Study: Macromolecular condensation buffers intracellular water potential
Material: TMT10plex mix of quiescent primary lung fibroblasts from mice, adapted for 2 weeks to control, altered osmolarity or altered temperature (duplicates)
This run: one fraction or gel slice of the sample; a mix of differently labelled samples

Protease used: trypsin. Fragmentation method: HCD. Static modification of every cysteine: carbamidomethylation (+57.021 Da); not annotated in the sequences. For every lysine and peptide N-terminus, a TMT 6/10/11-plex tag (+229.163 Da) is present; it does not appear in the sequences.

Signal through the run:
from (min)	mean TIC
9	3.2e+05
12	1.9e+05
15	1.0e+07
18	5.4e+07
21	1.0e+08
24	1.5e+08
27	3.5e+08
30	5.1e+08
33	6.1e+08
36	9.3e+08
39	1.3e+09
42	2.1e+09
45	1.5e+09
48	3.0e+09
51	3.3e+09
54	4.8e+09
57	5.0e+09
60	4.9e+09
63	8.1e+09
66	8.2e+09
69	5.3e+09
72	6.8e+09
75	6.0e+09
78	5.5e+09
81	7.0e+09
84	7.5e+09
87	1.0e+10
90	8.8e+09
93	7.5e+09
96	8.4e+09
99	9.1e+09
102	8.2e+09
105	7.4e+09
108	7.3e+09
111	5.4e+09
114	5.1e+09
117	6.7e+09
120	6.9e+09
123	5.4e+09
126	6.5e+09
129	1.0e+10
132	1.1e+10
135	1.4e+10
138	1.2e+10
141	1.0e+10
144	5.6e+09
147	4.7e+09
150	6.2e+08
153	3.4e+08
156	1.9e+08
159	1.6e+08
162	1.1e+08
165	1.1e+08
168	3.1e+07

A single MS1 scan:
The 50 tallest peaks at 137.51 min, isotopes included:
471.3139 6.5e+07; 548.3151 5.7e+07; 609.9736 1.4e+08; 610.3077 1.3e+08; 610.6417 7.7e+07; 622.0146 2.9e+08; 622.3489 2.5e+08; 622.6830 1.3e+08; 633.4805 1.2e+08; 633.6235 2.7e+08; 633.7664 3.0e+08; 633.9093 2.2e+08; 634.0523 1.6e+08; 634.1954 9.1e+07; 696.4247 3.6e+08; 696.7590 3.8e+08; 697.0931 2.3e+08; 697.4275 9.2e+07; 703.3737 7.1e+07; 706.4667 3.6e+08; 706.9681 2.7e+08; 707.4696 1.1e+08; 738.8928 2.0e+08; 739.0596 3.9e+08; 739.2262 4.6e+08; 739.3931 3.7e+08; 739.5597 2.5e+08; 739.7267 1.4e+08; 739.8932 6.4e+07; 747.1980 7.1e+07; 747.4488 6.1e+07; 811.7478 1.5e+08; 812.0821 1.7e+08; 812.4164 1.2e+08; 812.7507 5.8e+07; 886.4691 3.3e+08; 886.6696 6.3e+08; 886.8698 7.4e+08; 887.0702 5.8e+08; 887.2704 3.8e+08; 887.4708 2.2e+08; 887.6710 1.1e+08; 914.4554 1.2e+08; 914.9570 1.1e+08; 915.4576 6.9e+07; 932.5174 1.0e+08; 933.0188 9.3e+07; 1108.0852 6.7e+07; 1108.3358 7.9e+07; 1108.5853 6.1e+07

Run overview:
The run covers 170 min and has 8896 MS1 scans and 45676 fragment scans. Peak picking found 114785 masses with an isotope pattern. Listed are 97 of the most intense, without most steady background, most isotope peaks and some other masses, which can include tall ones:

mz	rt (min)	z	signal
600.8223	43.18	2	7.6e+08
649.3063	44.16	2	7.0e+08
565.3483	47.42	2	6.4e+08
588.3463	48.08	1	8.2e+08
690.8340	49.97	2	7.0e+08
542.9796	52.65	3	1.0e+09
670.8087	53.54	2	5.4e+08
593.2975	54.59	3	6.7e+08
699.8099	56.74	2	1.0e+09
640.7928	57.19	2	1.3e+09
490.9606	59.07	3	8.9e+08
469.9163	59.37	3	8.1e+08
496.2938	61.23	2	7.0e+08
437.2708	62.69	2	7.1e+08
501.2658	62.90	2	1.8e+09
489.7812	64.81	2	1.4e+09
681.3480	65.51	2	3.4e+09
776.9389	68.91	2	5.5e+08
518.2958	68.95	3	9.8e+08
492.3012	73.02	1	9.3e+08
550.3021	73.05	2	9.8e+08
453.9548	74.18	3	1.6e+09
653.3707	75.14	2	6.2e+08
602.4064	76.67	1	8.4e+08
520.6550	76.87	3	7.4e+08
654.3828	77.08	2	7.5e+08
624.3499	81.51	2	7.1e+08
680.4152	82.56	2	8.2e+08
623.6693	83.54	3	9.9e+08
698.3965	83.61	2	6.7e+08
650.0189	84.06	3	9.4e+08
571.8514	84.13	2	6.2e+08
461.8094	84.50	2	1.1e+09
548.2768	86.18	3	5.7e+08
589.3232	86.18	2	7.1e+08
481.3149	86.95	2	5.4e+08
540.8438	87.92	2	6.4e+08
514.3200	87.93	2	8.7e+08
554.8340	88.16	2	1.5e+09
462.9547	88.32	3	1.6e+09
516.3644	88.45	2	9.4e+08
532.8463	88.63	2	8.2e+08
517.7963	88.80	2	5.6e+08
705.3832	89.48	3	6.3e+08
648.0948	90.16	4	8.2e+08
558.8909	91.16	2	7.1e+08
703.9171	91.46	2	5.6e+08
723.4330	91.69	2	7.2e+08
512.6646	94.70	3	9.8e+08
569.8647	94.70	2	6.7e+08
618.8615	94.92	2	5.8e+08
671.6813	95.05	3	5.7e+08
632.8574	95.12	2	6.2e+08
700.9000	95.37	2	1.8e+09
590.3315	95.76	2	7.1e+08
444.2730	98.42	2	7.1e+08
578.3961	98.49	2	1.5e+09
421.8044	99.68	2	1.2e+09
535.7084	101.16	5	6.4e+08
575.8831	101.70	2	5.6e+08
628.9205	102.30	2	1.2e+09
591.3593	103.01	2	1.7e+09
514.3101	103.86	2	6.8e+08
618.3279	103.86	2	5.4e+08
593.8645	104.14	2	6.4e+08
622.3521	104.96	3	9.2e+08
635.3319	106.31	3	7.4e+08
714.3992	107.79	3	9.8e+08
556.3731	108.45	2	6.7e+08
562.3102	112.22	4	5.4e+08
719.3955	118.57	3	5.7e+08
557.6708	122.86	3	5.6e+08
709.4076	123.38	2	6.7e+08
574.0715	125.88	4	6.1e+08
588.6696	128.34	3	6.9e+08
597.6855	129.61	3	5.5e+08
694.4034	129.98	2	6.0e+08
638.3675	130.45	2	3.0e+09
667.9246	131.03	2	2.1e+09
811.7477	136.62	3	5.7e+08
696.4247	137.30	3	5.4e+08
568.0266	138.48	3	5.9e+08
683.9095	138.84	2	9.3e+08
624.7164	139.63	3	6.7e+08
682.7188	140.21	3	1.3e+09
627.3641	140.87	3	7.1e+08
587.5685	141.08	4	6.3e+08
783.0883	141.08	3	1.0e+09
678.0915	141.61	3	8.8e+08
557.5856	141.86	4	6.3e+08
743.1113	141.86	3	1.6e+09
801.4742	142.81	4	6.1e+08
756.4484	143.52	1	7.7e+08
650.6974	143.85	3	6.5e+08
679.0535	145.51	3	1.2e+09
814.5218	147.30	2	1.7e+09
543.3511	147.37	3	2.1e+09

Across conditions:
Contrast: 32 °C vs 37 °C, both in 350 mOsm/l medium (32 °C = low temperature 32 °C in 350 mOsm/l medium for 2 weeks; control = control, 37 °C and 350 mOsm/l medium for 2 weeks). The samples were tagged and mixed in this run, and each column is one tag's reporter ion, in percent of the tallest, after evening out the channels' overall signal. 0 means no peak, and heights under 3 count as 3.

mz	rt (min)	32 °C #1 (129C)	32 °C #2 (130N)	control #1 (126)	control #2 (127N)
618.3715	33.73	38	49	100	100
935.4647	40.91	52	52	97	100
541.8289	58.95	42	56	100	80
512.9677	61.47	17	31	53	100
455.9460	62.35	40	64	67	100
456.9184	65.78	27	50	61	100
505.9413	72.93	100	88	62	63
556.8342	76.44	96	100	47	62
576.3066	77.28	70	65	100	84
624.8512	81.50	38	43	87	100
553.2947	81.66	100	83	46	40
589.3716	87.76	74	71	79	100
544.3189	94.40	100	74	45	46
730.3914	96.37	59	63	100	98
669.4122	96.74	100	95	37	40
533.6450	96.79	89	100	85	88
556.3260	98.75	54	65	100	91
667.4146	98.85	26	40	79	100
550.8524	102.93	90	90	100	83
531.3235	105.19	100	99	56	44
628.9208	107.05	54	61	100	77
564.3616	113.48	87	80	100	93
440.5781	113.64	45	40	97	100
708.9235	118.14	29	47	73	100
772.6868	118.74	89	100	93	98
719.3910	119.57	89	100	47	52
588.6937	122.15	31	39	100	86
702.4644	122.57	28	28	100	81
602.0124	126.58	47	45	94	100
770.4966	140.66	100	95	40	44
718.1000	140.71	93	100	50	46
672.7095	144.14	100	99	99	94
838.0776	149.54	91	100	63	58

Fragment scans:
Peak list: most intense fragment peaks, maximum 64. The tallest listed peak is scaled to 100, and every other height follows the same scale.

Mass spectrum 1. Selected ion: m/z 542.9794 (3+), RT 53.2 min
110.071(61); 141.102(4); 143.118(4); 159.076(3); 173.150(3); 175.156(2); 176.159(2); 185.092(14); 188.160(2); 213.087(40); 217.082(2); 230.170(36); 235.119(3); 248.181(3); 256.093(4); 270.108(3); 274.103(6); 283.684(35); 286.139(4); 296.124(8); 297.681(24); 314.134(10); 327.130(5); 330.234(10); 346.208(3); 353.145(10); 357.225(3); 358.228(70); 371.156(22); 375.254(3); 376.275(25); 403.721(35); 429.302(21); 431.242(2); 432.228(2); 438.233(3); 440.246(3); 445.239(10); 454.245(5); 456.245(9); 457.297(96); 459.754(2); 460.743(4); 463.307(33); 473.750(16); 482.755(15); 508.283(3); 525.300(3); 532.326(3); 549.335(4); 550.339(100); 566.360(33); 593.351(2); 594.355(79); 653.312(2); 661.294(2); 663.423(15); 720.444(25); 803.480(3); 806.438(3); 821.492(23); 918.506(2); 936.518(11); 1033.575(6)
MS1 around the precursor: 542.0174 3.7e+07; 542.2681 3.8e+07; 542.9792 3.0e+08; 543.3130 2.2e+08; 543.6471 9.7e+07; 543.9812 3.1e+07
Identified fragments: y1+ +K = 376.275; y2+ +S = 463.307; y3+ +S = 550.339; y4+ +I = 663.423; y5+ +G = 720.444; y6+ +T = 821.492; y7+ +D = 936.518; y8+ +P = 1033.575; b1+ +Q = 358.228; b2+ +V = 457.297; b3+ +H = 594.355; b3++ = 297.681; b4++ +P = 346.208; b5+ +D = 806.438; b5++ = 403.721; b6++ +T = 454.245; b7++ +G = 482.755; y3-H2O+ = 532.326; y6-H2O+ = 803.480; y7-H2O+ = 918.506; y7-H2O++ = 459.754; y8-H2O++ = 508.283; b6-H2O++ = 445.239; b7-H2O++ = 473.750; a1+ = 330.234; a2+ = 429.302; a3+ = 566.360; internal TG = 159.076; internal PD-CO = 185.092; internal PD = 213.087; internal DT = 217.082; internal HP = 235.119; internal DTG-H2O = 256.093; internal DTG = 274.103; internal PDT-H2O = 296.124; internal PDT = 314.134; internal PDTG = 371.156; Imm-H = 110.071; cleaved tag = 230.170
Interpretation: QVHPDTGISSK
Assignment confidence: 99%
Other possibilities: none found
Protein: H2B.U histone 2 (H2bu2, Q9D2U9) (or a close relative)

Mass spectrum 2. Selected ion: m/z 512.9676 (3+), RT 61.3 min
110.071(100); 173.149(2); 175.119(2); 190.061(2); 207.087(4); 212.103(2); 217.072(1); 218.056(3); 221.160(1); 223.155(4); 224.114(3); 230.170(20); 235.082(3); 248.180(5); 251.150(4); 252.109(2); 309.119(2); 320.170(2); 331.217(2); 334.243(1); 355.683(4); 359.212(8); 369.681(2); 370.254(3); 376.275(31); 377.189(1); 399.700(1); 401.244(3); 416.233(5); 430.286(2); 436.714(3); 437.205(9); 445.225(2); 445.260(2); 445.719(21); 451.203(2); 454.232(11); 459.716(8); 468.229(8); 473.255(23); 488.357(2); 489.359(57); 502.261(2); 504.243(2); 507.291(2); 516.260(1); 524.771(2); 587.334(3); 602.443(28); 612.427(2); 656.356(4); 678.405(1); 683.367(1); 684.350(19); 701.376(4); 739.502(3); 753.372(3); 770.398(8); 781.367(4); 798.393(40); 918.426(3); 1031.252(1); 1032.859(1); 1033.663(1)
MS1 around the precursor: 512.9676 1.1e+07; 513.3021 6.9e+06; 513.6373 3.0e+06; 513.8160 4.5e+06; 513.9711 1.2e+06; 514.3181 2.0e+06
Identified fragments: y1+ +K = 376.275; y2+ +L = 489.359; y3+ +L = 602.443; y4+ +H = 739.502; y4++ = 370.254; b1+ +E = 359.212; b2+ +G = 416.233; b3+ +G = 473.255; b5+ +PN = 684.350; b6+ +N = 798.393; b7++ +H = 468.229; b8++ +L = 524.771; b6-NH3+ = 781.367; b7-NH3+ = 918.426; b7-NH3++ = 459.716; b8-NH3++ = 516.260; a1+ = 331.217; a3+ = 445.260; a5+ = 656.356; a6+ = 770.398; precursor-NH3+++ = 507.291; internal PN = 212.103; internal HL-CO = 223.155; internal NH-CO = 224.114; internal HL = 251.150; internal NH = 252.109; Imm-H = 110.071; cleaved tag = 230.170
Interpretation: EGGPNNHLLK
Assignment confidence: 99%
Other possibilities: none found
Protein: Carboxypeptidase E (Cpe, Q00493)

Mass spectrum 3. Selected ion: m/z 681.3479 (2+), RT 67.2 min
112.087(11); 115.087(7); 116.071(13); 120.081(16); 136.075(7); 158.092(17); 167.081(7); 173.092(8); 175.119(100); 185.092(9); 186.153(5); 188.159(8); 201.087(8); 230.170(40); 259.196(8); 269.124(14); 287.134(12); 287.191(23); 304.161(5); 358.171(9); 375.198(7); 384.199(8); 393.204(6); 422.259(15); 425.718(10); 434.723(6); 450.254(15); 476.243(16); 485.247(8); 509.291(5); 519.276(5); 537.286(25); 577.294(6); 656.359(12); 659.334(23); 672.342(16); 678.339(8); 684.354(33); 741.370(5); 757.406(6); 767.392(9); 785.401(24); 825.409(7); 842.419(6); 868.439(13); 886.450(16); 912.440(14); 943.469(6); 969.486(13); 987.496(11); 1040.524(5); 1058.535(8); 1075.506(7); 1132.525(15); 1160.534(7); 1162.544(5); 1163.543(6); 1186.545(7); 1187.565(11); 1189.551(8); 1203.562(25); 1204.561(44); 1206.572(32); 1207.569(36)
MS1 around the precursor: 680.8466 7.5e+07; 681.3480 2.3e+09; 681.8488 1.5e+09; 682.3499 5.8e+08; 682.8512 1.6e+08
Identified fragments: y1+ +R = 175.119; y2+ +E = 304.161; y3+ +A = 375.198; y4+ +T = 476.243; y5+ +T = 577.294; y6+ +T = 678.339; y7+ +F = 825.409; y8+ +S = 912.440; y9+ +Y = 1075.506; b1+ +G = 287.191; b2+ +Y = 450.254; b3+ +S = 537.286; b4+ +F = 684.354; b5+ +T = 785.401; b6+ +T = 886.450; b7+ +T = 987.496; b8+ +A = 1058.535; b9+ +E = 1187.565; y1-NH3+ = 158.092; y2-NH3+ = 287.134; y3-NH3+ = 358.171; b3-H2O+ = 519.276; b5-H2O+ = 767.392; b6-H2O+ = 868.439; b7-H2O+ = 969.486; b8-H2O+ = 1040.524; a1+ = 259.196; a2+ = 422.259; a3+ = 509.291; a4+ = 656.359; a5+ = 757.406; precursor-H2O++ = 672.342; internal TA = 173.092; internal AE = 201.087; Imm-R-NH3 = 112.087; Imm-F = 120.081; Imm-Y = 136.075; cleaved tag = 230.170
Interpretation: GYSFTTTAER
Assignment confidence: 99%
Other possibilities: none found
Protein: Actin, cytoplasmic 2 (Actg1, P63260) (or a close relative)

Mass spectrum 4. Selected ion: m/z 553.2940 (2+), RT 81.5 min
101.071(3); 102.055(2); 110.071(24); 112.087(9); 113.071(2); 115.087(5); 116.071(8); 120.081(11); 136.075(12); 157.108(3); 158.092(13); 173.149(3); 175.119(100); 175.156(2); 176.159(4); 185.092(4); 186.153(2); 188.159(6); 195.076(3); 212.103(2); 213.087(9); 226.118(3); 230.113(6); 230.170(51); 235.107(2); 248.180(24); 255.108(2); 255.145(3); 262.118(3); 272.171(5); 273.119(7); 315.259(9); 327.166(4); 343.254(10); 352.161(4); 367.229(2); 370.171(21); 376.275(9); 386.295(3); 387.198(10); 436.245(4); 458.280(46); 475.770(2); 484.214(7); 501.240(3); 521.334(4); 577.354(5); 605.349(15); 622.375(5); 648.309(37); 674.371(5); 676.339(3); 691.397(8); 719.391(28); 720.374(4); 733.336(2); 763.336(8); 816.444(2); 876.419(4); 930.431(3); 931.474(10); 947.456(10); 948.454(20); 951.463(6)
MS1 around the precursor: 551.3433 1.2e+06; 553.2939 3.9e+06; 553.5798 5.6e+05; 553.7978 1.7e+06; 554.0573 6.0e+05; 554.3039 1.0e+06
Identified fragments: y1+ +R = 175.119; y3+ +PD = 387.198; y4+ +N = 501.240; y5+ +F = 648.309; y6+ +D = 763.336; b1+ +L = 343.254; b2+ +D = 458.280; b3+ +F = 605.349; b4+ +N = 719.391; b5+ +P = 816.444; b6+ +D = 931.474; y1-H2O+ = 157.108; y1-NH3+ = 158.092; y2-NH3+ = 273.119; y3-NH3+ = 370.171; y4-NH3+ = 484.214; a1+ = 315.259; a3+ = 577.354; a4+ = 691.397; internal PD-CO = 185.092; internal NP = 212.103; internal PD = 213.087; internal FN = 262.118; Imm-R-NH3 = 112.087; Imm-F = 120.081; cleaved tag = 230.170
Interpretation: LDFNPDR
Assignment confidence: 99%
Other possibilities: none found
Protein: Lanosterol 14-alpha demethylase (Cyp51a1, Q8K0C4)

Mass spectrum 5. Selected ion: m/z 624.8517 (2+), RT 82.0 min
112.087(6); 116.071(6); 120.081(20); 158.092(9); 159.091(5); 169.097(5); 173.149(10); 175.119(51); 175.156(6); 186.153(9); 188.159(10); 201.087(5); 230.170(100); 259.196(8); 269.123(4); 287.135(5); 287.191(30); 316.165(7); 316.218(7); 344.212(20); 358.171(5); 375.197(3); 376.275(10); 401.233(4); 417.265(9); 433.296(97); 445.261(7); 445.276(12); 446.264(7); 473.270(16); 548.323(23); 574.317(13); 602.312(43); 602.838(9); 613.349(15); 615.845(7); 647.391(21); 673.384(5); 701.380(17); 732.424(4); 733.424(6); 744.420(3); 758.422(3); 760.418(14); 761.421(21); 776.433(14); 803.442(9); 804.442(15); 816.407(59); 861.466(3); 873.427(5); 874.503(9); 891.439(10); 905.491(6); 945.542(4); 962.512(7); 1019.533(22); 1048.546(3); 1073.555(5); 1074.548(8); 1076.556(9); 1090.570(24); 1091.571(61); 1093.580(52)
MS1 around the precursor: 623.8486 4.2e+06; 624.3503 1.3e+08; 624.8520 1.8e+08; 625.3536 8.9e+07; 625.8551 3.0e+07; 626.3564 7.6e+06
Identified fragments: y1+ +K = 376.275; y2+ +G = 433.296; y3+ +D = 548.323; y4+ +V = 647.391; y5+ +E = 776.433; y6+ +W = 962.512; b1+ +G = 287.191; b2+ +W = 473.270; b3+ +E = 602.312; b4+ +V = 701.380; b5+ +D = 816.407; b6+ +G = 873.427; y5-H2O+ = 758.422; a1+ = 259.196; a2+ = 445.276; a3+ = 574.317; a4+ = 673.384; precursor-H2O++ = 615.845; Imm-W = 159.091; cleaved tag = 230.170
Interpretation: GWEVDGK
Assignment confidence: 99%
Other possibilities: none found
Protein: Starch-binding domain-containing protein 1 (Stbd1, Q8C7E7)

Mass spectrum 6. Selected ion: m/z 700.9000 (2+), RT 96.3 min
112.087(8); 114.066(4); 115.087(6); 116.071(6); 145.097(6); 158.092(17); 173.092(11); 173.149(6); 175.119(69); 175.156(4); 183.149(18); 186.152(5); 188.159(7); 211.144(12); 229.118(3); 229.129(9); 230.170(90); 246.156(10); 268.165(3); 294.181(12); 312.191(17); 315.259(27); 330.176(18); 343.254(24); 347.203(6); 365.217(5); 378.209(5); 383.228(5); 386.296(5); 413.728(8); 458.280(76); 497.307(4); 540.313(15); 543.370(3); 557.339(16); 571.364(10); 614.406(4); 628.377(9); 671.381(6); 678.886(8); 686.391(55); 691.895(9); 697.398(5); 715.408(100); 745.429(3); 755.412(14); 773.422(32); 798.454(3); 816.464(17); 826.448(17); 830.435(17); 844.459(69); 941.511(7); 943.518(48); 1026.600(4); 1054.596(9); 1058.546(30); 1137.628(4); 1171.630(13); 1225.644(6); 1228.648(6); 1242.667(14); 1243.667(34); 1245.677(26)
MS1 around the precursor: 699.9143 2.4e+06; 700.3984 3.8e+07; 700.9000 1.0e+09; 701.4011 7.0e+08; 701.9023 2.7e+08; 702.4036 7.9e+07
Identified fragments: y1+ +R = 175.119; y2+ +A = 246.156; y3+ +T = 347.203; y5+ +PI = 557.339; y6+ +A = 628.377; y7+ +S = 715.408; y8+ +D = 830.435; y9+ +I = 943.518; y10+ +D = 1058.546; b1+ +L = 343.254; b2+ +D = 458.280; b3+ +I = 571.364; b4+ +D = 686.391; b5+ +S = 773.422; b6+ +A = 844.459; b7+ +P = 941.511; b8+ +I = 1054.596; y1-NH3+ = 158.092; y2-NH3+ = 229.129; y3-NH3+ = 330.176; y5-NH3+ = 540.313; y7-H2O+ = 697.398; b5-H2O+ = 755.412; b6-H2O+ = 826.448; b9-H2O+ = 1137.628; a1+ = 315.259; a3+ = 543.370; a5+ = 745.429; a6+ = 816.464; a8+ = 1026.600; precursor-H2O++ = 691.895; internal TA-CO = 145.097; internal TA = 173.092; internal PI-CO = 183.149; internal PI = 211.144; internal DI = 229.118; internal PIT-H2O = 294.181; internal PIT = 312.191; internal APIT = 383.228; Imm-R-NH3 = 112.087; cleaved tag = 230.170
Interpretation: LDIDSAPITAR
Assignment confidence: 99%
Other possibilities: none found
Protein: Pyruvate kinase PKM (Pkm, P52480)

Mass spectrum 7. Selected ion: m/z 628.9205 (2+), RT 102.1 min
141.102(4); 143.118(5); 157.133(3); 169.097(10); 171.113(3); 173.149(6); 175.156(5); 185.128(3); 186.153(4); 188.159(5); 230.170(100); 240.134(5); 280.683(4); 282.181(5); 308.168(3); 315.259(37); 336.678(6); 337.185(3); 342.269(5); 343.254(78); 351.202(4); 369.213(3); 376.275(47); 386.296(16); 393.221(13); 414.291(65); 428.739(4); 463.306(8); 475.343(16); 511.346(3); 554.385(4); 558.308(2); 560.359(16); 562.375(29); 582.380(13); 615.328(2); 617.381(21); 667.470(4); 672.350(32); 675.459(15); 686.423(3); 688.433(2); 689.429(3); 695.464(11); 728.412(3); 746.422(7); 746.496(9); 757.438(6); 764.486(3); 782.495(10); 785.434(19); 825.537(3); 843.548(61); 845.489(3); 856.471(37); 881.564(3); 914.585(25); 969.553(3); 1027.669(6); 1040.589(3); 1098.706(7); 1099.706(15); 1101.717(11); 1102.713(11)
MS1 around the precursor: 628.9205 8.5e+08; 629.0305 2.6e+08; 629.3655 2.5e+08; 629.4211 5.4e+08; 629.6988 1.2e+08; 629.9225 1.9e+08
Identified fragments: y1+ +K = 376.275; y2+ +V = 475.343; y3+ +S = 562.375; y4+ +L = 675.459; y5+ +A = 746.496; y6+ +P = 843.548; y7+ +A = 914.585; b1+ +L = 343.254; b2+ +A = 414.291; b3+ +P = 511.346; b4+ +A = 582.380; b5+ +L = 695.464; b6+ +S = 782.495; b7+ +V = 881.564; y6-H2O+ = 825.537; b6-H2O+ = 764.486; a1+ = 315.259; a2+ = 386.296; a4+ = 554.385; a5+ = 667.470; internal AP-CO = 141.102; internal AL-CO = 157.133; internal AP = 169.097; internal AL = 185.128; internal APA = 240.134; internal PAL = 282.181; internal PALS = 369.213; cleaved tag = 230.170
Interpretation: LAPALSVK
Assignment confidence: 99%
Other possibilities: none found
Protein: Transaldolase (Taldo1, Q93092)
Looks chimeric with: EAGAGGLAIAVEGPSK [z=3] - y2+ = 463.306; b4+ = 558.308; y3+ = 560.359; b5+ = 615.328; y4+ = 617.381; b6+ = 672.350; y5+ = 746.422; b7+ = 785.434; y6+ = 845.489; b8+ = 856.471; b9+ = 969.553; b10+ = 1040.589

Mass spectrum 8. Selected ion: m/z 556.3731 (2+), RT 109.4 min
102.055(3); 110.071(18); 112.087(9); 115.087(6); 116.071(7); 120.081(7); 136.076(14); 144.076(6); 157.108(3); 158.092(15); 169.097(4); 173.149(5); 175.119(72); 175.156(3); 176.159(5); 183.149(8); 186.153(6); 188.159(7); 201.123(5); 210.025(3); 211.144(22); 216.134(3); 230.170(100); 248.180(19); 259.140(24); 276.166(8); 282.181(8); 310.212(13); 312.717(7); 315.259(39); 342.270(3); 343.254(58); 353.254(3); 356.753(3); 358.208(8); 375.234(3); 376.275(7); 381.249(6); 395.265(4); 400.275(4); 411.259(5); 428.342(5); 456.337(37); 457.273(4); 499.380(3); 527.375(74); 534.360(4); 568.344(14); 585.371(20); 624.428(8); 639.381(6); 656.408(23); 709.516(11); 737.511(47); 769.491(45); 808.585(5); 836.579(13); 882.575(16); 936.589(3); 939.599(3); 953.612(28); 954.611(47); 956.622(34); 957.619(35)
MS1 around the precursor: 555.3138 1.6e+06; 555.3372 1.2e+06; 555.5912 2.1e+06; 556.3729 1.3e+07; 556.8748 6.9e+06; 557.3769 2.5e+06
Identified fragments: y1+ +R = 175.119; y2+ +T = 276.166; y3+ +V = 375.234; y5+ +PL = 585.371; y6+ +A = 656.408; y7+ +I = 769.491; b1+ +I = 343.254; b2+ +I = 456.337; b3+ +A = 527.375; b4+ +P = 624.428; b5+ +L = 737.511; b6+ +V = 836.579; y1-H2O+ = 157.108; y1-NH3+ = 158.092; y2-NH3+ = 259.140; y3-NH3+ = 358.208; y5-NH3+ = 568.344; y6-NH3+ = 639.381; a1+ = 315.259; a2+ = 428.342; a3+ = 499.380; a5+ = 709.516; a6+ = 808.585; internal AP = 169.097; internal PL-CO = 183.149; internal VT = 201.123; internal PL = 211.144; internal IAP = 282.181; internal PLV = 310.212; internal APLV = 381.249; internal IAPL = 395.265; internal PLVT = 411.259; Imm-R-NH3 = 112.087; cleaved tag = 230.170
Interpretation: IIAPLVTR
Assignment confidence: 99%
Other possibilities: none found
Protein: Procollagen-lysine,2-oxoglutarate 5-dioxygenase 2 (Plod2, Q9R0B9)

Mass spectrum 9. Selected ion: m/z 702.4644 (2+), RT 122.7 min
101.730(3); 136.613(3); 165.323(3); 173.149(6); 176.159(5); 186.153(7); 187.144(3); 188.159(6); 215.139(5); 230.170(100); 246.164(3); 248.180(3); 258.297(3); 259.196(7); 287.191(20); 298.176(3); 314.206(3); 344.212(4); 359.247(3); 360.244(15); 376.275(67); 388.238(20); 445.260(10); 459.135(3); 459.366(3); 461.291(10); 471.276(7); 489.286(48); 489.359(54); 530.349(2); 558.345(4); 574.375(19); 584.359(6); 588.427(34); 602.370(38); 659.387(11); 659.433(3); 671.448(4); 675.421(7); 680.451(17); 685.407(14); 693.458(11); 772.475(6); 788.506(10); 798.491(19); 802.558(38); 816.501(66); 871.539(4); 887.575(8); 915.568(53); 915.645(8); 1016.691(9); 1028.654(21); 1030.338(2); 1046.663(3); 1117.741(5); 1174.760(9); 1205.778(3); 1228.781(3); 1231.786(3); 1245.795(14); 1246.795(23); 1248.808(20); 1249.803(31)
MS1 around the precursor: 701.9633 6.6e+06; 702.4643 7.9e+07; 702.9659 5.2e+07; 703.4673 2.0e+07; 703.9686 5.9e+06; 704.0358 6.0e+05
Identified fragments: y1+ +K = 376.275; y2+ +L = 489.359; y3+ +V = 588.427; y5+ +TL = 802.558; y6+ +I = 915.645; y7+ +T = 1016.691; y8+ +T = 1117.741; b1+ +G = 287.191; b2+ +T = 388.238; b3+ +T = 489.286; b4+ +I = 602.370; b6+ +TL = 816.501; b7+ +V = 915.568; b8+ +L = 1028.654; y1-NH3+ = 359.247; b3-H2O+ = 471.276; b4-H2O+ = 584.359; b5-H2O+ = 685.407; b6-H2O+ = 798.491; a1+ = 259.196; a2+ = 360.244; a3+ = 461.291; a4+ = 574.375; a6+ = 788.506; a7+ = 887.575; precursor-H2O++ = 693.458; internal TI-CO = 187.144; internal TI = 215.139; internal TLV = 314.206; cleaved tag = 230.170
Interpretation: GTTITLVLK
Assignment confidence: 99%
Other possibilities: none found
Protein: Endoplasmin (Hsp90b1, P08113)

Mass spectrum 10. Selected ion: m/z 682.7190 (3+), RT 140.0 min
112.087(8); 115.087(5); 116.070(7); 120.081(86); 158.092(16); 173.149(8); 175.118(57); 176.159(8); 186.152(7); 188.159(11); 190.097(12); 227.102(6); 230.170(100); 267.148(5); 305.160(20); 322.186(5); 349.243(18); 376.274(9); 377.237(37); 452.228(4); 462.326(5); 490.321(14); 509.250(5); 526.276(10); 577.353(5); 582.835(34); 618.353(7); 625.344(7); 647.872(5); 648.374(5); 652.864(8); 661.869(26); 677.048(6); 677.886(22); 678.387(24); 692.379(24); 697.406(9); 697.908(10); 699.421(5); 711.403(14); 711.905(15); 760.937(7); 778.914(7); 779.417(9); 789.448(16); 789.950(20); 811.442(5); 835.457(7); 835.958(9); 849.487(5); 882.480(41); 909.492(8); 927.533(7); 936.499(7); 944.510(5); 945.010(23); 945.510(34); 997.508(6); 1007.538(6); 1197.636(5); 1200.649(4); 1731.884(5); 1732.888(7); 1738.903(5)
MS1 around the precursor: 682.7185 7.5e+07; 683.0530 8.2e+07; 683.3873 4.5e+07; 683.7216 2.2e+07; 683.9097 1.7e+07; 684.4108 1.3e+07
Identified fragments: y1+ +R = 175.118; y2+ +F = 322.186; y4+ +GF = 526.276; y5+ +V = 625.344; y7+ +SV = 811.442; y8+ +A = 882.480; y9+ +D = 997.508; y10++ +K = 677.886; y12++ +SD = 778.914; y13++ +I = 835.457; b1+ +F = 377.237; b2+ +I = 490.321; b3+ +S = 577.353; b4+ +D = 692.379; b6++ +KD = 582.835; b7++ +A = 618.353; b8++ +S = 661.869; b9++ +V = 711.403; b10++ +V = 760.937; b11++ +G = 789.448; y1-NH3+ = 158.092; y2-NH3+ = 305.160; y3-NH3+ = 452.228; y4-NH3+ = 509.250; b8-H2O++ = 652.864; a1+ = 349.243; a2+ = 462.326; precursor-NH3+++ = 677.048; Imm-R-NH3 = 112.087; Imm-F = 120.081; cleaved tag = 230.170; y10++ isotope = 678.387; b9++ isotope = 711.905; y12++ isotope = 779.417; b11++ isotope = 789.950; y13++ isotope = 835.958
Interpretation: FISDKDASVVGFFR
Assignment confidence: 99%
Other possibilities: none found
Protein: Protein disulfide-isomerase A3 (Pdia3, P27773)

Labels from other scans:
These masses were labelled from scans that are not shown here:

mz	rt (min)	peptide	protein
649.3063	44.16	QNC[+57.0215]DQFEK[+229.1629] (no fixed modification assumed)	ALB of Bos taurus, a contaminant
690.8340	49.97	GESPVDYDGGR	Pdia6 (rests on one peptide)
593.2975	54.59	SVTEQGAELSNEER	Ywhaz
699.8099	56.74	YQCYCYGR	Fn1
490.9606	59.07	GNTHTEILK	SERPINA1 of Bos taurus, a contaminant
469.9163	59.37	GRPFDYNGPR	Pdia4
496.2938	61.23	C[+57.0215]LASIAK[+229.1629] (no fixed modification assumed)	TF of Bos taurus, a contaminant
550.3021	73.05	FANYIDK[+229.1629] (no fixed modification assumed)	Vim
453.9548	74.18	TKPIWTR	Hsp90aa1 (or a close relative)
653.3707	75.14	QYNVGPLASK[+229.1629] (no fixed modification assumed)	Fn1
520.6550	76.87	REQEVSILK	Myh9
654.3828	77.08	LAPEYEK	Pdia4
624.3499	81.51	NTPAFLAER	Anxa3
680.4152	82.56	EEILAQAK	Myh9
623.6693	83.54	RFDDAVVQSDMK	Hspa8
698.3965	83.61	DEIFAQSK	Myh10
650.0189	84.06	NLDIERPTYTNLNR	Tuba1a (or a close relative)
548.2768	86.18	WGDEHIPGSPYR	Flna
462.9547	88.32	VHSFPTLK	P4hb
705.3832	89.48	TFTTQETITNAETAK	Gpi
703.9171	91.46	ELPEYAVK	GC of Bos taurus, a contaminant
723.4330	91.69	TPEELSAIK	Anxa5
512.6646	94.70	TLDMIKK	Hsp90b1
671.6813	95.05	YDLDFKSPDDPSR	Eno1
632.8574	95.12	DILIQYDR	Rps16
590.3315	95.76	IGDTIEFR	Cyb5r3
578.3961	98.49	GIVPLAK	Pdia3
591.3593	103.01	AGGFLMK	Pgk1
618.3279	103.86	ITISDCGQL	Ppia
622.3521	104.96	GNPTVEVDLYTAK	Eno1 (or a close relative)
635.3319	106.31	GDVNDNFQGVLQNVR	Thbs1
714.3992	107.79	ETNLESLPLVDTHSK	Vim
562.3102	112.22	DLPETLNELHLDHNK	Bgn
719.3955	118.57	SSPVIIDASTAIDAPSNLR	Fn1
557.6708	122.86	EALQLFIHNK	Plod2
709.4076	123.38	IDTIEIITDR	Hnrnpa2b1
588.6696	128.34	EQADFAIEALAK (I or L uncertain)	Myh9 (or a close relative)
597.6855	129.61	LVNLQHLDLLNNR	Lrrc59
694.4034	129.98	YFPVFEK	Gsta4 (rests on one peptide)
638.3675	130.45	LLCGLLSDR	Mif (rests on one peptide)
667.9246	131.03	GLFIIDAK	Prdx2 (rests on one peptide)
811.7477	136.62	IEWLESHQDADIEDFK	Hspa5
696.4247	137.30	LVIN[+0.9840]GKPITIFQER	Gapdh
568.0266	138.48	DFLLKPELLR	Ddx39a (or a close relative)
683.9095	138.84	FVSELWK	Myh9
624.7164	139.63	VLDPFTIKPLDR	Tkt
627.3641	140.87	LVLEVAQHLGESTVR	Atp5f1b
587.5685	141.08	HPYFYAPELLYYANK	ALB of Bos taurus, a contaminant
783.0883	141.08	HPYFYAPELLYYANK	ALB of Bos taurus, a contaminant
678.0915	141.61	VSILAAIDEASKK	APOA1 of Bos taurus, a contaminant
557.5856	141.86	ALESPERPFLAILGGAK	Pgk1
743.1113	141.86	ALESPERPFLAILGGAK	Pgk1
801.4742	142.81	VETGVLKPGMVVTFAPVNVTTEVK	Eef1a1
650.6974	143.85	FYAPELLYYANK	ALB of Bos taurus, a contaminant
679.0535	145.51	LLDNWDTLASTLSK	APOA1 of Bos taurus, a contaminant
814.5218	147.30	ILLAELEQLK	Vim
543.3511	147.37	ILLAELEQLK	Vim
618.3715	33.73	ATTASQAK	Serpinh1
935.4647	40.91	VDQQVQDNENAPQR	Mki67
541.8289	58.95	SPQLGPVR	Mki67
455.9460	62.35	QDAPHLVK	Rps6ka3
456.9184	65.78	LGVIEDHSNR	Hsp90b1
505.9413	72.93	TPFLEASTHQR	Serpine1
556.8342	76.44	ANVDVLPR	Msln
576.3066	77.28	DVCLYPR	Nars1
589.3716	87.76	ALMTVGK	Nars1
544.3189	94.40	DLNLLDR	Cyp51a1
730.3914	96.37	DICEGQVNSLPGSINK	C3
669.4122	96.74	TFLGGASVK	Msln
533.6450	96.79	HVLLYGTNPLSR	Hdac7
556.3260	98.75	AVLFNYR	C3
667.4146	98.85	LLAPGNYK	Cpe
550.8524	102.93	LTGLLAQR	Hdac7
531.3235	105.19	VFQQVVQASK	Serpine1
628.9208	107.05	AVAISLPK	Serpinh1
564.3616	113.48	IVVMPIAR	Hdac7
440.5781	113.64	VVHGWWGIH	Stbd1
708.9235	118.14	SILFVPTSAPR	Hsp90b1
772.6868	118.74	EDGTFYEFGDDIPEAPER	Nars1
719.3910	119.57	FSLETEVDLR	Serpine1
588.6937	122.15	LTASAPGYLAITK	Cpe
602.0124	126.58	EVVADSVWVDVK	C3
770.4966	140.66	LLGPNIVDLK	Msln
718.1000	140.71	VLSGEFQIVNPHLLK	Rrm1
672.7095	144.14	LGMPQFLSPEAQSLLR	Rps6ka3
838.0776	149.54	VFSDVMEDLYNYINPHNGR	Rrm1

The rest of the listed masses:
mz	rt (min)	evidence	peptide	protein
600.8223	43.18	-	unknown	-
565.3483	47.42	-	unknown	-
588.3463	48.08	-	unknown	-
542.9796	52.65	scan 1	QVHPDTGISSK	H2bu2 (or a close relative)
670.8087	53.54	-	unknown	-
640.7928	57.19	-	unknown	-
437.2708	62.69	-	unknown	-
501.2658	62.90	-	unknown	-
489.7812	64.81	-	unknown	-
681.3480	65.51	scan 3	GYSFTTTAER	Actg1 (or a close relative)
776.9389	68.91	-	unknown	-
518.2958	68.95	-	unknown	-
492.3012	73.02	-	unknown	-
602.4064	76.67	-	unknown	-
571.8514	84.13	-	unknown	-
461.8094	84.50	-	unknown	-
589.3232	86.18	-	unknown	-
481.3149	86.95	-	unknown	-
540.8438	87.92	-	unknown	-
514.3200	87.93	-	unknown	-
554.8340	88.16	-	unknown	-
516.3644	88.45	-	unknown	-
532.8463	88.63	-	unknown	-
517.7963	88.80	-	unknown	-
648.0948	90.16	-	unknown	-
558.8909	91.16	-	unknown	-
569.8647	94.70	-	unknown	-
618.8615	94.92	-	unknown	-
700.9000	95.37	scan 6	LDIDSAPITAR	Pkm
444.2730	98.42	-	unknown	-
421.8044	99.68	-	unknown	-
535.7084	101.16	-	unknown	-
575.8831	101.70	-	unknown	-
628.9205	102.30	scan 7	LAPALSVK	Taldo1
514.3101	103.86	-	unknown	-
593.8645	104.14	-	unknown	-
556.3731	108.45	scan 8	IIAPLVTR	Plod2
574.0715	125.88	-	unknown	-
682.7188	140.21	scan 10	FISDKDASVVGFFR	Pdia3
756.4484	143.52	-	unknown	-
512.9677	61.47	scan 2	EGGPNNHLLK	Cpe
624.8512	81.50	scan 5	GWEVDGK	Stbd1
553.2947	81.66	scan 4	LDFNPDR	Cyp51a1
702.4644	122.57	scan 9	GTTITLVLK	Hsp90b1

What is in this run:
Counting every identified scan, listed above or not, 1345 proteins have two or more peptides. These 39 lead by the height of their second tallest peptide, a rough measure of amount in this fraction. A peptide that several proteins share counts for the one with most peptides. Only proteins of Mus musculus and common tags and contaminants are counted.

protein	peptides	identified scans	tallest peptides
Phosphoglycerate kinase 1 (Pgk1, P09411)	9	105	1.7e+09 1.6e+09 5.5e+07
Protein disulfide-isomerase A3 (Pdia3, P27773)	7	34	1.5e+09 1.3e+09 1.3e+08
H2B.U histone 2 (H2bu2, Q9D2U9) (or a close relative)	6	118	3.1e+09 1.0e+09 1.5e+08
Vimentin (Vim, P20152)	16	103	2.1e+09 9.8e+08 9.8e+08
Apolipoprotein A-I (APOA1, P15497, Bos taurus), a common contaminant	11	43	1.2e+09 8.8e+08 4.8e+07
Heat shock cognate 71 kDa protein (Hspa8, P63017)	8	77	9.9e+08 8.5e+08 1.7e+08
Myosin-9 (Myh9, Q8VDD5)	26	111	9.3e+08 8.2e+08 7.4e+08
Endoplasmic reticulum chaperone BiP (Hspa5, P20029)	13	76	1.0e+09 7.9e+08 5.7e+08
Protein disulfide-isomerase A4 (Pdia4, P08003)	7	28	8.1e+08 7.5e+08 5.0e+08
Albumin (ALB, P02769, Bos taurus), a common contaminant	38	173	1.0e+09 7.0e+08 6.5e+08
Fibronectin (Fn1, P11276)	50	118	1.0e+09 6.2e+08 5.7e+08
Alpha-enolase (Eno1, P17182)	11	112	9.2e+08 5.7e+08 1.7e+08
Procollagen-lysine,2-oxoglutarate 5-dioxygenase 2 (Plod2, Q9R0B9)	9	23	6.7e+08 5.6e+08 2.1e+08
NADH-cytochrome b5 reductase 3 (Cyb5r3, Q9DCN2)	5	21	7.1e+08 4.8e+08 1.8e+08
ATP synthase F(1) complex catalytic subunit beta, mitochondrial (Atp5f1b, P56480)	8	24	7.1e+08 4.2e+08 9.6e+07
L-lactate dehydrogenase A chain (Ldha, P06151)	10	43	5.1e+08 4.1e+08 9.4e+06
Myosin-10 (Myh10, Q61879)	18	55	6.7e+08 4.0e+08 1.6e+08
Tubulin alpha-1A chain (Tuba1a, P68369) (or a close relative)	12	33	9.4e+08 4.0e+08 5.7e+07
Serotransferrin (TF, Q29443, Bos taurus), a common contaminant	22	96	7.0e+08 3.8e+08 2.7e+08
Elongation factor 2 (Eef2, P58252)	11	46	5.1e+08 3.7e+08 3.0e+08
Isoform 2 of Tropomyosin alpha-3 chain (Tpm3, P21107-2) (or a close relative)	5	15	5.4e+08 3.6e+08 2.4e+08
Ubiquitin-like modifier-activating enzyme 1 (Uba1, Q02053)	9	30	4.4e+08 3.4e+08 3.2e+08
Filamin-B (Flnb, Q80X90)	21	52	3.8e+08 3.2e+08 2.1e+08
Fascin (Fscn1, Q61553)	9	44	6.0e+08 3.2e+08 1.6e+08
Fibulin-2 (Fbln2, P37889)	13	71	3.9e+08 3.1e+08 2.0e+08
Vigilin (Hdlbp, Q8VDJ3)	8	17	3.3e+08 3.1e+08 1.5e+08
Filamin-A (Flna, Q8BTM8)	14	39	5.7e+08 3.0e+08 2.3e+08
Heat shock 70 kDa protein 4 (Hspa4, Q61316)	7	26	3.1e+08 3.0e+08 2.4e+08
Reticulocalbin-3 (Rcn3, Q8BH97)	6	61	4.9e+08 2.8e+08 2.3e+07
Heat shock protein beta-1 (Hspb1, P14602)	5	24	3.4e+08 2.7e+08 2.0e+08
Annexin A3 (Anxa3, O35639)	4	9	7.1e+08 2.7e+08 1.9e+08
Vinculin (Vcl, Q64727)	16	59	3.2e+08 2.6e+08 2.6e+08
Tenascin (Tnc, Q80YX1)	9	17	4.1e+08 2.6e+08 1.1e+08
Aldehyde dehydrogenase 1A1 (Aldh1a1, P24549)	7	16	4.1e+08 2.6e+08 7.5e+07
Aldo-keto reductase family 1 member B1 (Akr1b1, P45376)	3	13	3.8e+08 2.6e+08 1.2e+08
Importin subunit beta-1 (Kpnb1, P70168)	3	8	3.0e+08 2.6e+08 2.0e+08
Actin, cytoplasmic 2 (Actg1, P63260) (or a close relative)	17	78	3.4e+09 2.5e+08 2.2e+08
ATP-dependent 6-phosphofructokinase, liver type (Pfkl, P12382)	7	36	4.2e+08 2.5e+08 6.4e+07
Serotransferrin (Tf, Q921I1)	10	25	3.2e+08 2.5e+08 1.7e+08

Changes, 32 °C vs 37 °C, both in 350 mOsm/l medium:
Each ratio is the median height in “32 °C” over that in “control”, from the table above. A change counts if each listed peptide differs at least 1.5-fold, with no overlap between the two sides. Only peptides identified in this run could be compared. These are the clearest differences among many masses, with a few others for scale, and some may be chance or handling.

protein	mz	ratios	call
Mesothelin (Msln, Q61468)	770.4966, 669.4122, 556.8342	2.3, 2.5, 1.8	more in 32 °C
Lanosterol 14-alpha demethylase (Cyp51a1, Q8K0C4)	553.2947, 544.3189	2.1, 1.9	more in 32 °C
Plasminogen activator inhibitor 1 (Serpine1, P22777)	531.3235, 719.3910, 505.9413	1.99, 1.9, 1.5	more in 32 °C
Ribonucleoside-diphosphate reductase large subunit (Rrm1, P07742)	718.1000, 838.0776	2.01, 1.6	more in 32 °C
Histone deacetylase 7 (Hdac7, Q8C2B3)	550.8524, 564.3616, 533.6450	0.98, 0.87, 1.1	not clearly different
Ribosomal protein S6 kinase alpha-3 (Rps6ka3, P18654)	672.7095, 455.9460	1, 0.62	not clearly different
Asparagine--tRNA ligase, cytoplasmic (Nars1, Q8BP47)	589.3716, 576.3066, 772.6868	0.81, 0.73, 0.99	not clearly different
Complement C3 (C3, P01027)	602.0124, 556.3260, 730.3914	0.47, 0.62, 0.62	less in 32 °C
Serpin H1 (Serpinh1, P19324)	618.3715, 628.9208	0.43, 0.65	less in 32 °C
Proliferation marker protein Ki-67 (Mki67, E9PVX6)	541.8289, 935.4647	0.54, 0.53	less in 32 °C
Endoplasmin (Hsp90b1, P08113)	702.4644, 708.9235, 456.9184	0.31, 0.44, 0.48	less in 32 °C
Starch-binding domain-containing protein 1 (Stbd1, Q8C7E7)	624.8512, 440.5781	0.43, 0.43	less in 32 °C
Carboxypeptidase E (Cpe, Q00493)	512.9677, 667.4146, 588.6937	0.31, 0.37, 0.38	less in 32 °C

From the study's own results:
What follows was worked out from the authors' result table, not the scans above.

## Proteome of quiescent primary mouse lung fibroblasts adapted for two weeks to 32 °C [1-200 of 1200]

Confluent, non-dividing primary mouse lung fibroblasts were cultured for two weeks at 32 °C instead of 37 °C, in the same 350 mOsm/l medium, and compared with cells kept at 37 °C. Mild hypothermia slows metabolism and induces cold-shock RNA-binding proteins. The study asked whether long-term temperature adaptation alters proteins that influence the availability of free water in the cytoplasm.

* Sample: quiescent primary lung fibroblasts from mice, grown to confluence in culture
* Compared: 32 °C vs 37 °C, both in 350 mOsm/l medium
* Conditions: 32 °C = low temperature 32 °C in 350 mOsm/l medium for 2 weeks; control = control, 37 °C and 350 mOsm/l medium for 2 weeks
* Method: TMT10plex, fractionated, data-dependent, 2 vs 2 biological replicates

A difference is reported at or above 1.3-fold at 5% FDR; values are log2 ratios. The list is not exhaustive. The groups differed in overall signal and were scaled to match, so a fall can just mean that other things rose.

Of 7082 proteins tested, 590 were higher and 610 lower in “32 °C” than in “control”.

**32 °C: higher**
* Sfrp2, Secreted frizzled-related protein 2 [+2.0, 2/2 agree]
* Itgbl1, Integrin beta-like protein 1 [+1.9, 2/2 agree]
* Cirbp, Cold-inducible RNA-binding protein [+1.9, 2/2 agree]
* Rbm3, RNA-binding protein 3 [+1.8, 2/2 agree]
* Pdlim3, PDZ and LIM domain protein 3 [+1.7, 2/2 agree]
* Thbs2, Thrombospondin-2 [+1.5, 2/2 agree]
* Slc24a3, Sodium/potassium/calcium exchanger 3 [+1.5, 2/2 agree]
* Podn, Podocan [+1.4, 2/2 agree]
* Myo1d, Unconventional myosin-Id [+1.4, 2/2 agree]
* Gsta3, Glutathione S-transferase A3 [+1.4, 2/2 agree]
* Ublcp1, Ubiquitin-like domain-containing CTD phosphatase 1 [+1.3, 2/2 agree]
* Crip1, Cysteine-rich protein 1 [+1.3, 2/2 agree]
* Glul, Glutamine synthetase [+1.3, 2/2 agree]
* Lrrn4, Leucine-rich repeat neuronal protein 4 [+1.3, 2/2 agree]
* Cpxm1, Probable carboxypeptidase X1 [+1.3, 2/2 agree]
* Cyp2d22, Cytochrome P450 [+1.2, 2/2 agree]
* Sfrp1, Secreted frizzled-related protein 1 [+1.2, 2/2 agree]
* Cd200, OX-2 membrane glycoprotein [+1.2, 2/2 agree]
* Anks3, Ankyrin repeat and SAM domain-containing protein 3 [+1.2, 2/2 agree]
* Adamts7, A disintegrin and metalloproteinase with thrombospondin motifs 7 [+1.2, 2/2 agree]
* Clca3a1/Clca2, Calcium-activated chloride channel regulator 3A-1 [+1.2, 2/2 agree]
* Pin1, Peptidyl-prolyl cis-trans isomerase NIMA-interacting 1 [+1.1, 2/2 agree]
* Bdh1, D-beta-hydroxybutyrate dehydrogenase, mitochondrial [+1.1, 2/2 agree]
* Cpd, Carboxypeptidase D [+1.1, 2/2 agree]
* Lpcat2, Lysophosphatidylcholine acyltransferase 2 [+1.1, 2/2 agree]
* Sorl1, Sortilin-related receptor [+1.1, 2/2 agree]
* Vmac, Vimentin-type intermediate filament-associated coiled-coil protein [+1.1, 2/2 agree]
* S100a1, Protein S100-A1 [+1.1, 2/2 agree]
* Msln, Mesothelin [+1.1, 2/2 agree]
* Star, Steroidogenic acute regulatory protein, mitochondrial [+1.1, 2/2 agree]
* Pdgfrl, Platelet-derived growth factor receptor-like protein [+1.1, 2/2 agree]
* S100a4, Protein S100-A4 [+1.1, 2/2 agree]
* Fxyd1, Phospholemman [+1.0, 2/2 agree]
* Cyp51a1, Lanosterol 14-alpha demethylase [+1.0, 2/2 agree]
* Bicc1, Protein bicaudal C homolog 1 [+1.0, 2/2 agree]
* Lxn, Latexin [+1.0, 2/2 agree]
* Pamr1, Inactive serine protease PAMR1 [+1.0, 2/2 agree]
* Actn3, Alpha-actinin-3 [+1.0, 2/2 agree]
* Serpinf1, Pigment epithelium-derived factor [+1.0, 2/2 agree]
* Slpi, Antileukoproteinase [+1.0, 2/2 agree]
* Acadvl, Very long-chain specific acyl-CoA dehydrogenase, mitochondrial [+1.0, 2/2 agree]
* Ppl, Periplakin [+1.0, 2/2 agree]
* Thbs1, Thrombospondin-1 [+1.0, 2/2 agree]
* Thy1, Thy-1 membrane glycoprotein [+1.0, 2/2 agree]
* Armcx1, Armadillo repeat-containing X-linked protein 1 [+1.0, 2/2 agree]
* Serpinb1a, Leukocyte elastase inhibitor A [+1.0, 2/2 agree]
* Entpd2, Ectonucleoside triphosphate diphosphohydrolase 2 [+1.0, 2/2 agree]
* Gm2a, Ganglioside GM2 activator [+1.0, 2/2 agree]
* Plxdc2, Plexin domain-containing protein 2 [+1.0, 2/2 agree]
* Mr1, Major histocompatibility complex class I-related protein 1 [+0.9, 2/2 agree]
* Sod3, Extracellular superoxide dismutase [Cu-Zn] [+0.9, 2/2 agree]
* Pxmp4, Peroxisomal membrane protein 4 [+0.9, 2/2 agree]
* Parp3, Protein mono-ADP-ribosyltransferase PARP3 [+0.9, 2/2 agree]
* Amdhd1, Probable imidazolonepropionase [+0.9, 2/2 agree]
* Acp2, Lysosomal acid phosphatase [+0.9, 2/2 agree]
* Ccs, Copper chaperone for superoxide dismutase [+0.9, 2/2 agree]
* Rgs3, Regulator of G-protein signaling 3 [+0.9, 2/2 agree]
* Akr1c14, 3-alpha-hydroxysteroid dehydrogenase type 1 [+0.9, 2/2 agree]
* Tor3a, Torsin-3A [+0.9, 2/2 agree]
* Plpp3, Phospholipid phosphatase 3 [+0.9, 2/2 agree]
* Lrrn4cl, LRRN4 C-terminal-like protein [+0.9, 2/2 agree]
* Serpine1, Plasminogen activator inhibitor 1 [+0.9, 2/2 agree]
* Acaa1a/Acaa1b, 3-ketoacyl-CoA thiolase A, peroxisomal [+0.9, 2/2 agree]
* Calm3/Calm2/Calm1, Calmodulin-3 [+0.9, 2/2 agree]
* Pitpnm2, Membrane-associated phosphatidylinositol transfer protein 2 [+0.9, 2/2 agree]
* Ube2l6, Ubiquitin/ISG15-conjugating enzyme E2 L6 [+0.9, 2/2 agree]
* Elapor2, Endosome/lysosome-associated apoptosis and autophagy regulator family member 2 [+0.9, 2/2 agree]
* Rrm1, Ribonucleoside-diphosphate reductase large subunit [+0.9, 2/2 agree]
* Eya4, Protein phosphatase EYA4 [+0.9, 2/2 agree]
* Polr1a, DNA-directed RNA polymerase I subunit RPA1 [+0.9, 2/2 agree]
* Dxo, Decapping and exoribonuclease protein [+0.9, 2/2 agree]
* Snx8, Sorting nexin-8 [+0.9, 2/2 agree]
* Snx33, Sorting nexin-33 [+0.9, 2/2 agree]
* Aldh3a1, Aldehyde dehydrogenase, dimeric NADP-preferring [+0.9, 2/2 agree]
* Hopx, Homeodomain-only protein [+0.9, 2/2 agree]
* Mrtfa, Myocardin-related transcription factor A [+0.9, 2/2 agree]
* Znf185, Zinc finger protein 185 [+0.9, 2/2 agree]
* Cox4i1, Cytochrome c oxidase subunit 4 isoform 1, mitochondrial [+0.9, 2/2 agree]
* Vps39, Vam6/Vps39-like protein [+0.9, 2/2 agree]
* Fbln5, Fibulin-5 [+0.8, 2/2 agree]
* Slc66a2, Solute carrier family 66 member 2 [+0.8, 2/2 agree]
* Cemip, Cell migration-inducing and hyaluronan-binding protein [+0.8, 2/2 agree]
* Saa3, Serum amyloid A-3 protein [+0.8, 2/2 agree]
* Bcar1, Breast cancer anti-estrogen resistance protein 1 [+0.8, 2/2 agree]
* Fads1, Acyl-CoA (8-3)-desaturase [+0.8, 2/2 agree]
* Tmx4, Thioredoxin-related transmembrane protein 4 [+0.8, 2/2 agree]
* Chchd5, Coiled-coil-helix-coiled-coil-helix domain-containing protein 5 [+0.8, 2/2 agree]
* Gstm5, Glutathione S-transferase Mu 5 [+0.8, 2/2 agree]
* Pld3, 5'-3' exonuclease PLD3 [+0.8, 2/2 agree]
* Ctsh, Pro-cathepsin H [+0.8, 2/2 agree]
* Smoc1, SPARC-related modular calcium-binding protein 1 [+0.8, 2/2 agree]
* Col5a3, Collagen type V alpha 3 chain [+0.8, 2/2 agree]
* Gstt1, Glutathione S-transferase theta-1 [+0.8, 2/2 agree]
* Copz2, Coatomer subunit zeta-2 [+0.8, 2/2 agree]
* Mpc1, Mitochondrial pyruvate carrier 1 [+0.8, 2/2 agree]
* Rabl2, Rab-like protein 2A [+0.8, 2/2 agree]
* Mcl1, Induced myeloid leukemia cell differentiation protein Mcl-1 homolog [+0.8, 2/2 agree]
* Far1, Fatty acyl-CoA reductase 1 [+0.8, 2/2 agree]
* Ccn2, CCN family member 2 [+0.8, 2/2 agree]
* Ehd2, EH domain-containing protein 2 [+0.8, 2/2 agree]

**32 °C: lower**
* Rsrp1, Arginine/serine-rich protein 1 [-2.8, 2/2 agree]
* Dop1a, Protein DOP1A [-2.6, 2/2 agree]
* Tmem151a, Transmembrane protein 151A [-2.5, 2/2 agree]
* Tnfrsf9, Tumor necrosis factor receptor superfamily member 9 [-2.3, 2/2 agree]
* Serf2, Small EDRK-rich factor 2 [-2.2, 2/2 agree]
* Fabp4, Fatty acid-binding protein, adipocyte [-1.8, 2/2 agree]
* Fgf21, Fibroblast growth factor 21 [-1.8, 2/2 agree]
* Spp1, Osteopontin [-1.7, 2/2 agree]
* Mt1, Metallothionein-1 [-1.6, 2/2 agree]
* Hspa5, Endoplasmic reticulum chaperone BiP [-1.5, 2/2 agree]
* Pdia4, Protein disulfide-isomerase A4 [-1.5, 2/2 agree]
* Cpe, Carboxypeptidase E [-1.4, 2/2 agree]
* Fgd6, FYVE, RhoGEF and PH domain-containing protein 6 [-1.4, 2/2 agree]
* Gtse1, G2 and S phase-expressed protein 1 [-1.4, 2/2 agree]
* Hsp90b1, Endoplasmin [-1.4, 2/2 agree]
* Sdf2l1, Stromal cell-derived factor 2-like protein 1 [-1.3, 2/2 agree]
* Sema3a, Semaphorin-3A [-1.3, 2/2 agree]
* Ero1b, ERO1-like protein beta [-1.3, 2/2 agree]
* Ero1a, ERO1-like protein alpha [-1.3, 2/2 agree]
* Crebzf, CREB/ATF bZIP transcription factor [-1.3, 2/2 agree]
* Ncoa4, Nuclear receptor coactivator 4 [-1.2, 2/2 agree]
* Ckap2, Cytoskeleton-associated protein 2 [-1.2, 2/2 agree]
* Adm, Pro-adrenomedullin [-1.2, 2/2 agree]
* C1s1, Complement C1s-1 subcomponent [-1.2, 2/2 agree]
* Cxcl12, Stromal cell-derived factor 1 [-1.2, 2/2 agree]
* Col18a1, Collagen alpha-1(XVIII) chain [-1.2, 2/2 agree]
* Hsph1, Heat shock protein 105 kDa [-1.2, 2/2 agree]
* Manf, Mesencephalic astrocyte-derived neurotrophic factor [-1.2, 2/2 agree]
* Mgam, Sucrase-isomaltase, intestinal [-1.2, 2/2 agree]
* Ccdc88b, Coiled-coil domain-containing protein 88B [-1.2, 2/2 agree]
* Hyou1, Hypoxia up-regulated protein 1 [-1.2, 2/2 agree]
* Sil1, Nucleotide exchange factor SIL1 [-1.1, 2/2 agree]
* Spon2, Spondin-2 [-1.1, 2/2 agree]
* Creld2, Protein disulfide isomerase Creld2 [-1.1, 2/2 agree]
* Bhmt, Betaine--homocysteine S-methyltransferase 1 [-1.1, 2/2 agree]
* LOC72520, LOC72520 protein [-1.1, 2/2 agree]
* Slc5a3, Sodium/myo-inositol cotransporter [-1.1, 2/2 agree]
* Stbd1, Starch-binding domain-containing protein 1 [-1.1, 2/2 agree]
* Ndst1, Bifunctional heparan sulfate N-deacetylase/N-sulfotransferase 1 [-1.1, 2/2 agree]
* Crabp2, Cellular retinoic acid-binding protein 2 [-1.1, 2/2 agree]
* Abca1, Phospholipid-transporting ATPase ABCA1 [-1.1, 2/2 agree]
* Gdpd2, Glycerophosphoinositol inositolphosphodiesterase GDPD2 [-1.1, 2/2 agree]
* Fabp5, Fatty acid-binding protein 5 [-1.1, 2/2 agree]
* Calr, Calreticulin [-1.1, 2/2 agree]
* Kmt2c, Histone-lysine N-methyltransferase 2C [-1.1, 2/2 agree]
* Ier3, Radiation-inducible immediate-early gene IEX-1 [-1.1, 2/2 agree]
* Ssr3, Translocon-associated protein subunit gamma [-1.1, 2/2 agree]
* Ubald2, UBA-like domain-containing protein 2 [-1.1, 2/2 agree]
* Tmbim6, Bax inhibitor 1 [-1.1, 2/2 agree]
* Ppid, Peptidyl-prolyl cis-trans isomerase D [-1.1, 2/2 agree]
* Ifnar2, Interferon alpha/beta receptor 2 [-1.0, 2/2 agree]
* Rpl35, Large ribosomal subunit protein uL29 [-1.0, 2/2 agree]
* Hspa13, Heat shock 70 kDa protein 13 [-1.0, 2/2 agree]
* Riox2, Ribosomal oxygenase 2 [-1.0, 2/2 agree]
* Pcyox1l, Prenylcysteine oxidase 1-like [-1.0, 2/2 agree]
* Serpinh1, Serpin H1 [-1.0, 2/2 agree]
* Nmes1, Normal mucosa of esophagus-specific gene 1 protein [-1.0, 2/2 agree]
* Mypop, Myb-related transcription factor, partner of profilin [-1.0, 2/2 agree]
* Bcat1, Branched-chain-amino-acid aminotransferase, cytosolic [-1.0, 2/2 agree]
* Akr1c18, Aldo-keto reductase family 1 member C18 [-1.0, 2/2 agree]
* Wnt4, Protein Wnt-4 [-1.0, 2/2 agree]
* Emsy, BRCA2-interacting transcriptional repressor EMSY [-1.0, 2/2 agree]
* Disp1, Protein dispatched homolog 1 [-1.0, 2/2 agree]
* Ivl, Involucrin [-1.0, 2/2 agree]
* Chka, Choline kinase alpha [-1.0, 2/2 agree]
* Pdgfd, Platelet-derived growth factor D [-1.0, 2/2 agree]
* Ctsl, Procathepsin L [-1.0, 2/2 agree]
* Hs3st1, Heparan sulfate glucosamine 3-O-sulfotransferase 1 [-1.0, 2/2 agree]
* H3c2/H3c1, Histone H3.2 [-0.9, 2/2 agree]
* Crispld2, Cysteine-rich secretory protein LCCL domain-containing 2 [-0.9, 2/2 agree]
* H1-1, Histone H1.1 [-0.9, 2/2 agree]
* Gda, Guanine deaminase [-0.9, 2/2 agree]
* Tmem135, Transmembrane protein 135 [-0.9, 2/2 agree]
* Fras1, Extracellular matrix organizing protein FRAS1 [-0.9, 2/2 agree]
* Selenoh, Selenoprotein H [-0.9, 2/2 agree]
* Recql5, ATP-dependent DNA helicase Q5 [-0.9, 2/2 agree]
* Dock4, Dedicator of cytokinesis protein 4 [-0.9, 2/2 agree]
* Pdia6, Protein disulfide-isomerase A6 [-0.9, 2/2 agree]
* Psat1, Phosphoserine aminotransferase [-0.9, 2/2 agree]
* Top2a, DNA topoisomerase 2-alpha [-0.9, 2/2 agree]
* Ces2e, Pyrethroid hydrolase Ces2e [-0.9, 2/2 agree]
* gag-pol, Putative gag-pol protein [-0.9, 2/2 agree]
* Cpox, Oxygen-dependent coproporphyrinogen-III oxidase, mitochondrial [-0.9, 2/2 agree]
* Maff, Transcription factor MafF [-0.9, 2/2 agree]
* D8Ertd738e, Leydig cell tumor 10 kDa protein homolog [-0.9, 2/2 agree]
* Tma7, Translation machinery-associated protein 7 [-0.9, 2/2 agree]
* Fstl3, Follistatin-related protein 3 [-0.9, 2/2 agree]
* Dzip3, E3 ubiquitin-protein ligase DZIP3 [-0.9, 2/2 agree]
* Rrs1, Ribosome biogenesis regulatory protein homolog [-0.9, 2/2 agree]
* Dnajb9, DnaJ homolog subfamily B member 9 [-0.9, 2/2 agree]
* Slit3, Slit homolog 3 protein [-0.9, 2/2 agree]
* Scpep1, Retinoid-inducible serine carboxypeptidase [-0.9, 2/2 agree]
* Wnt5a, Protein Wnt-5a [-0.9, 2/2 agree]
* Lin54, Protein lin-54 homolog [-0.9, 2/2 agree]
* Pdgfc, Platelet-derived growth factor C [-0.9, 2/2 agree]
* Rpl14, Large ribosomal subunit protein eL14 [-0.9, 2/2 agree]
* Cd1d2/Cd1d1, Antigen-presenting glycoprotein CD1d2 [-0.8, 2/2 agree]
* Mapk8ip3, C-Jun-amino-terminal kinase-interacting protein 3 [-0.8, 2/2 agree]
* Stmn1, Stathmin [-0.8, 2/2 agree]
* Angptl4, Angiopoietin-related protein 4 [-0.8, 2/2 agree]

The cold-inducible RNA-binding proteins CIRBP and RBM3 are among the largest increases, as expected under chronic mild hypothermia. ER chaperones and folding enzymes are lower, including BiP (HSPA5), endoplasmin, PDIA4, ERO1A, ERO1B, SDF2L1 and MANF, as is the heat-shock protein HSPH1. Secreted Wnt modulators SFRP1 and SFRP2 rise.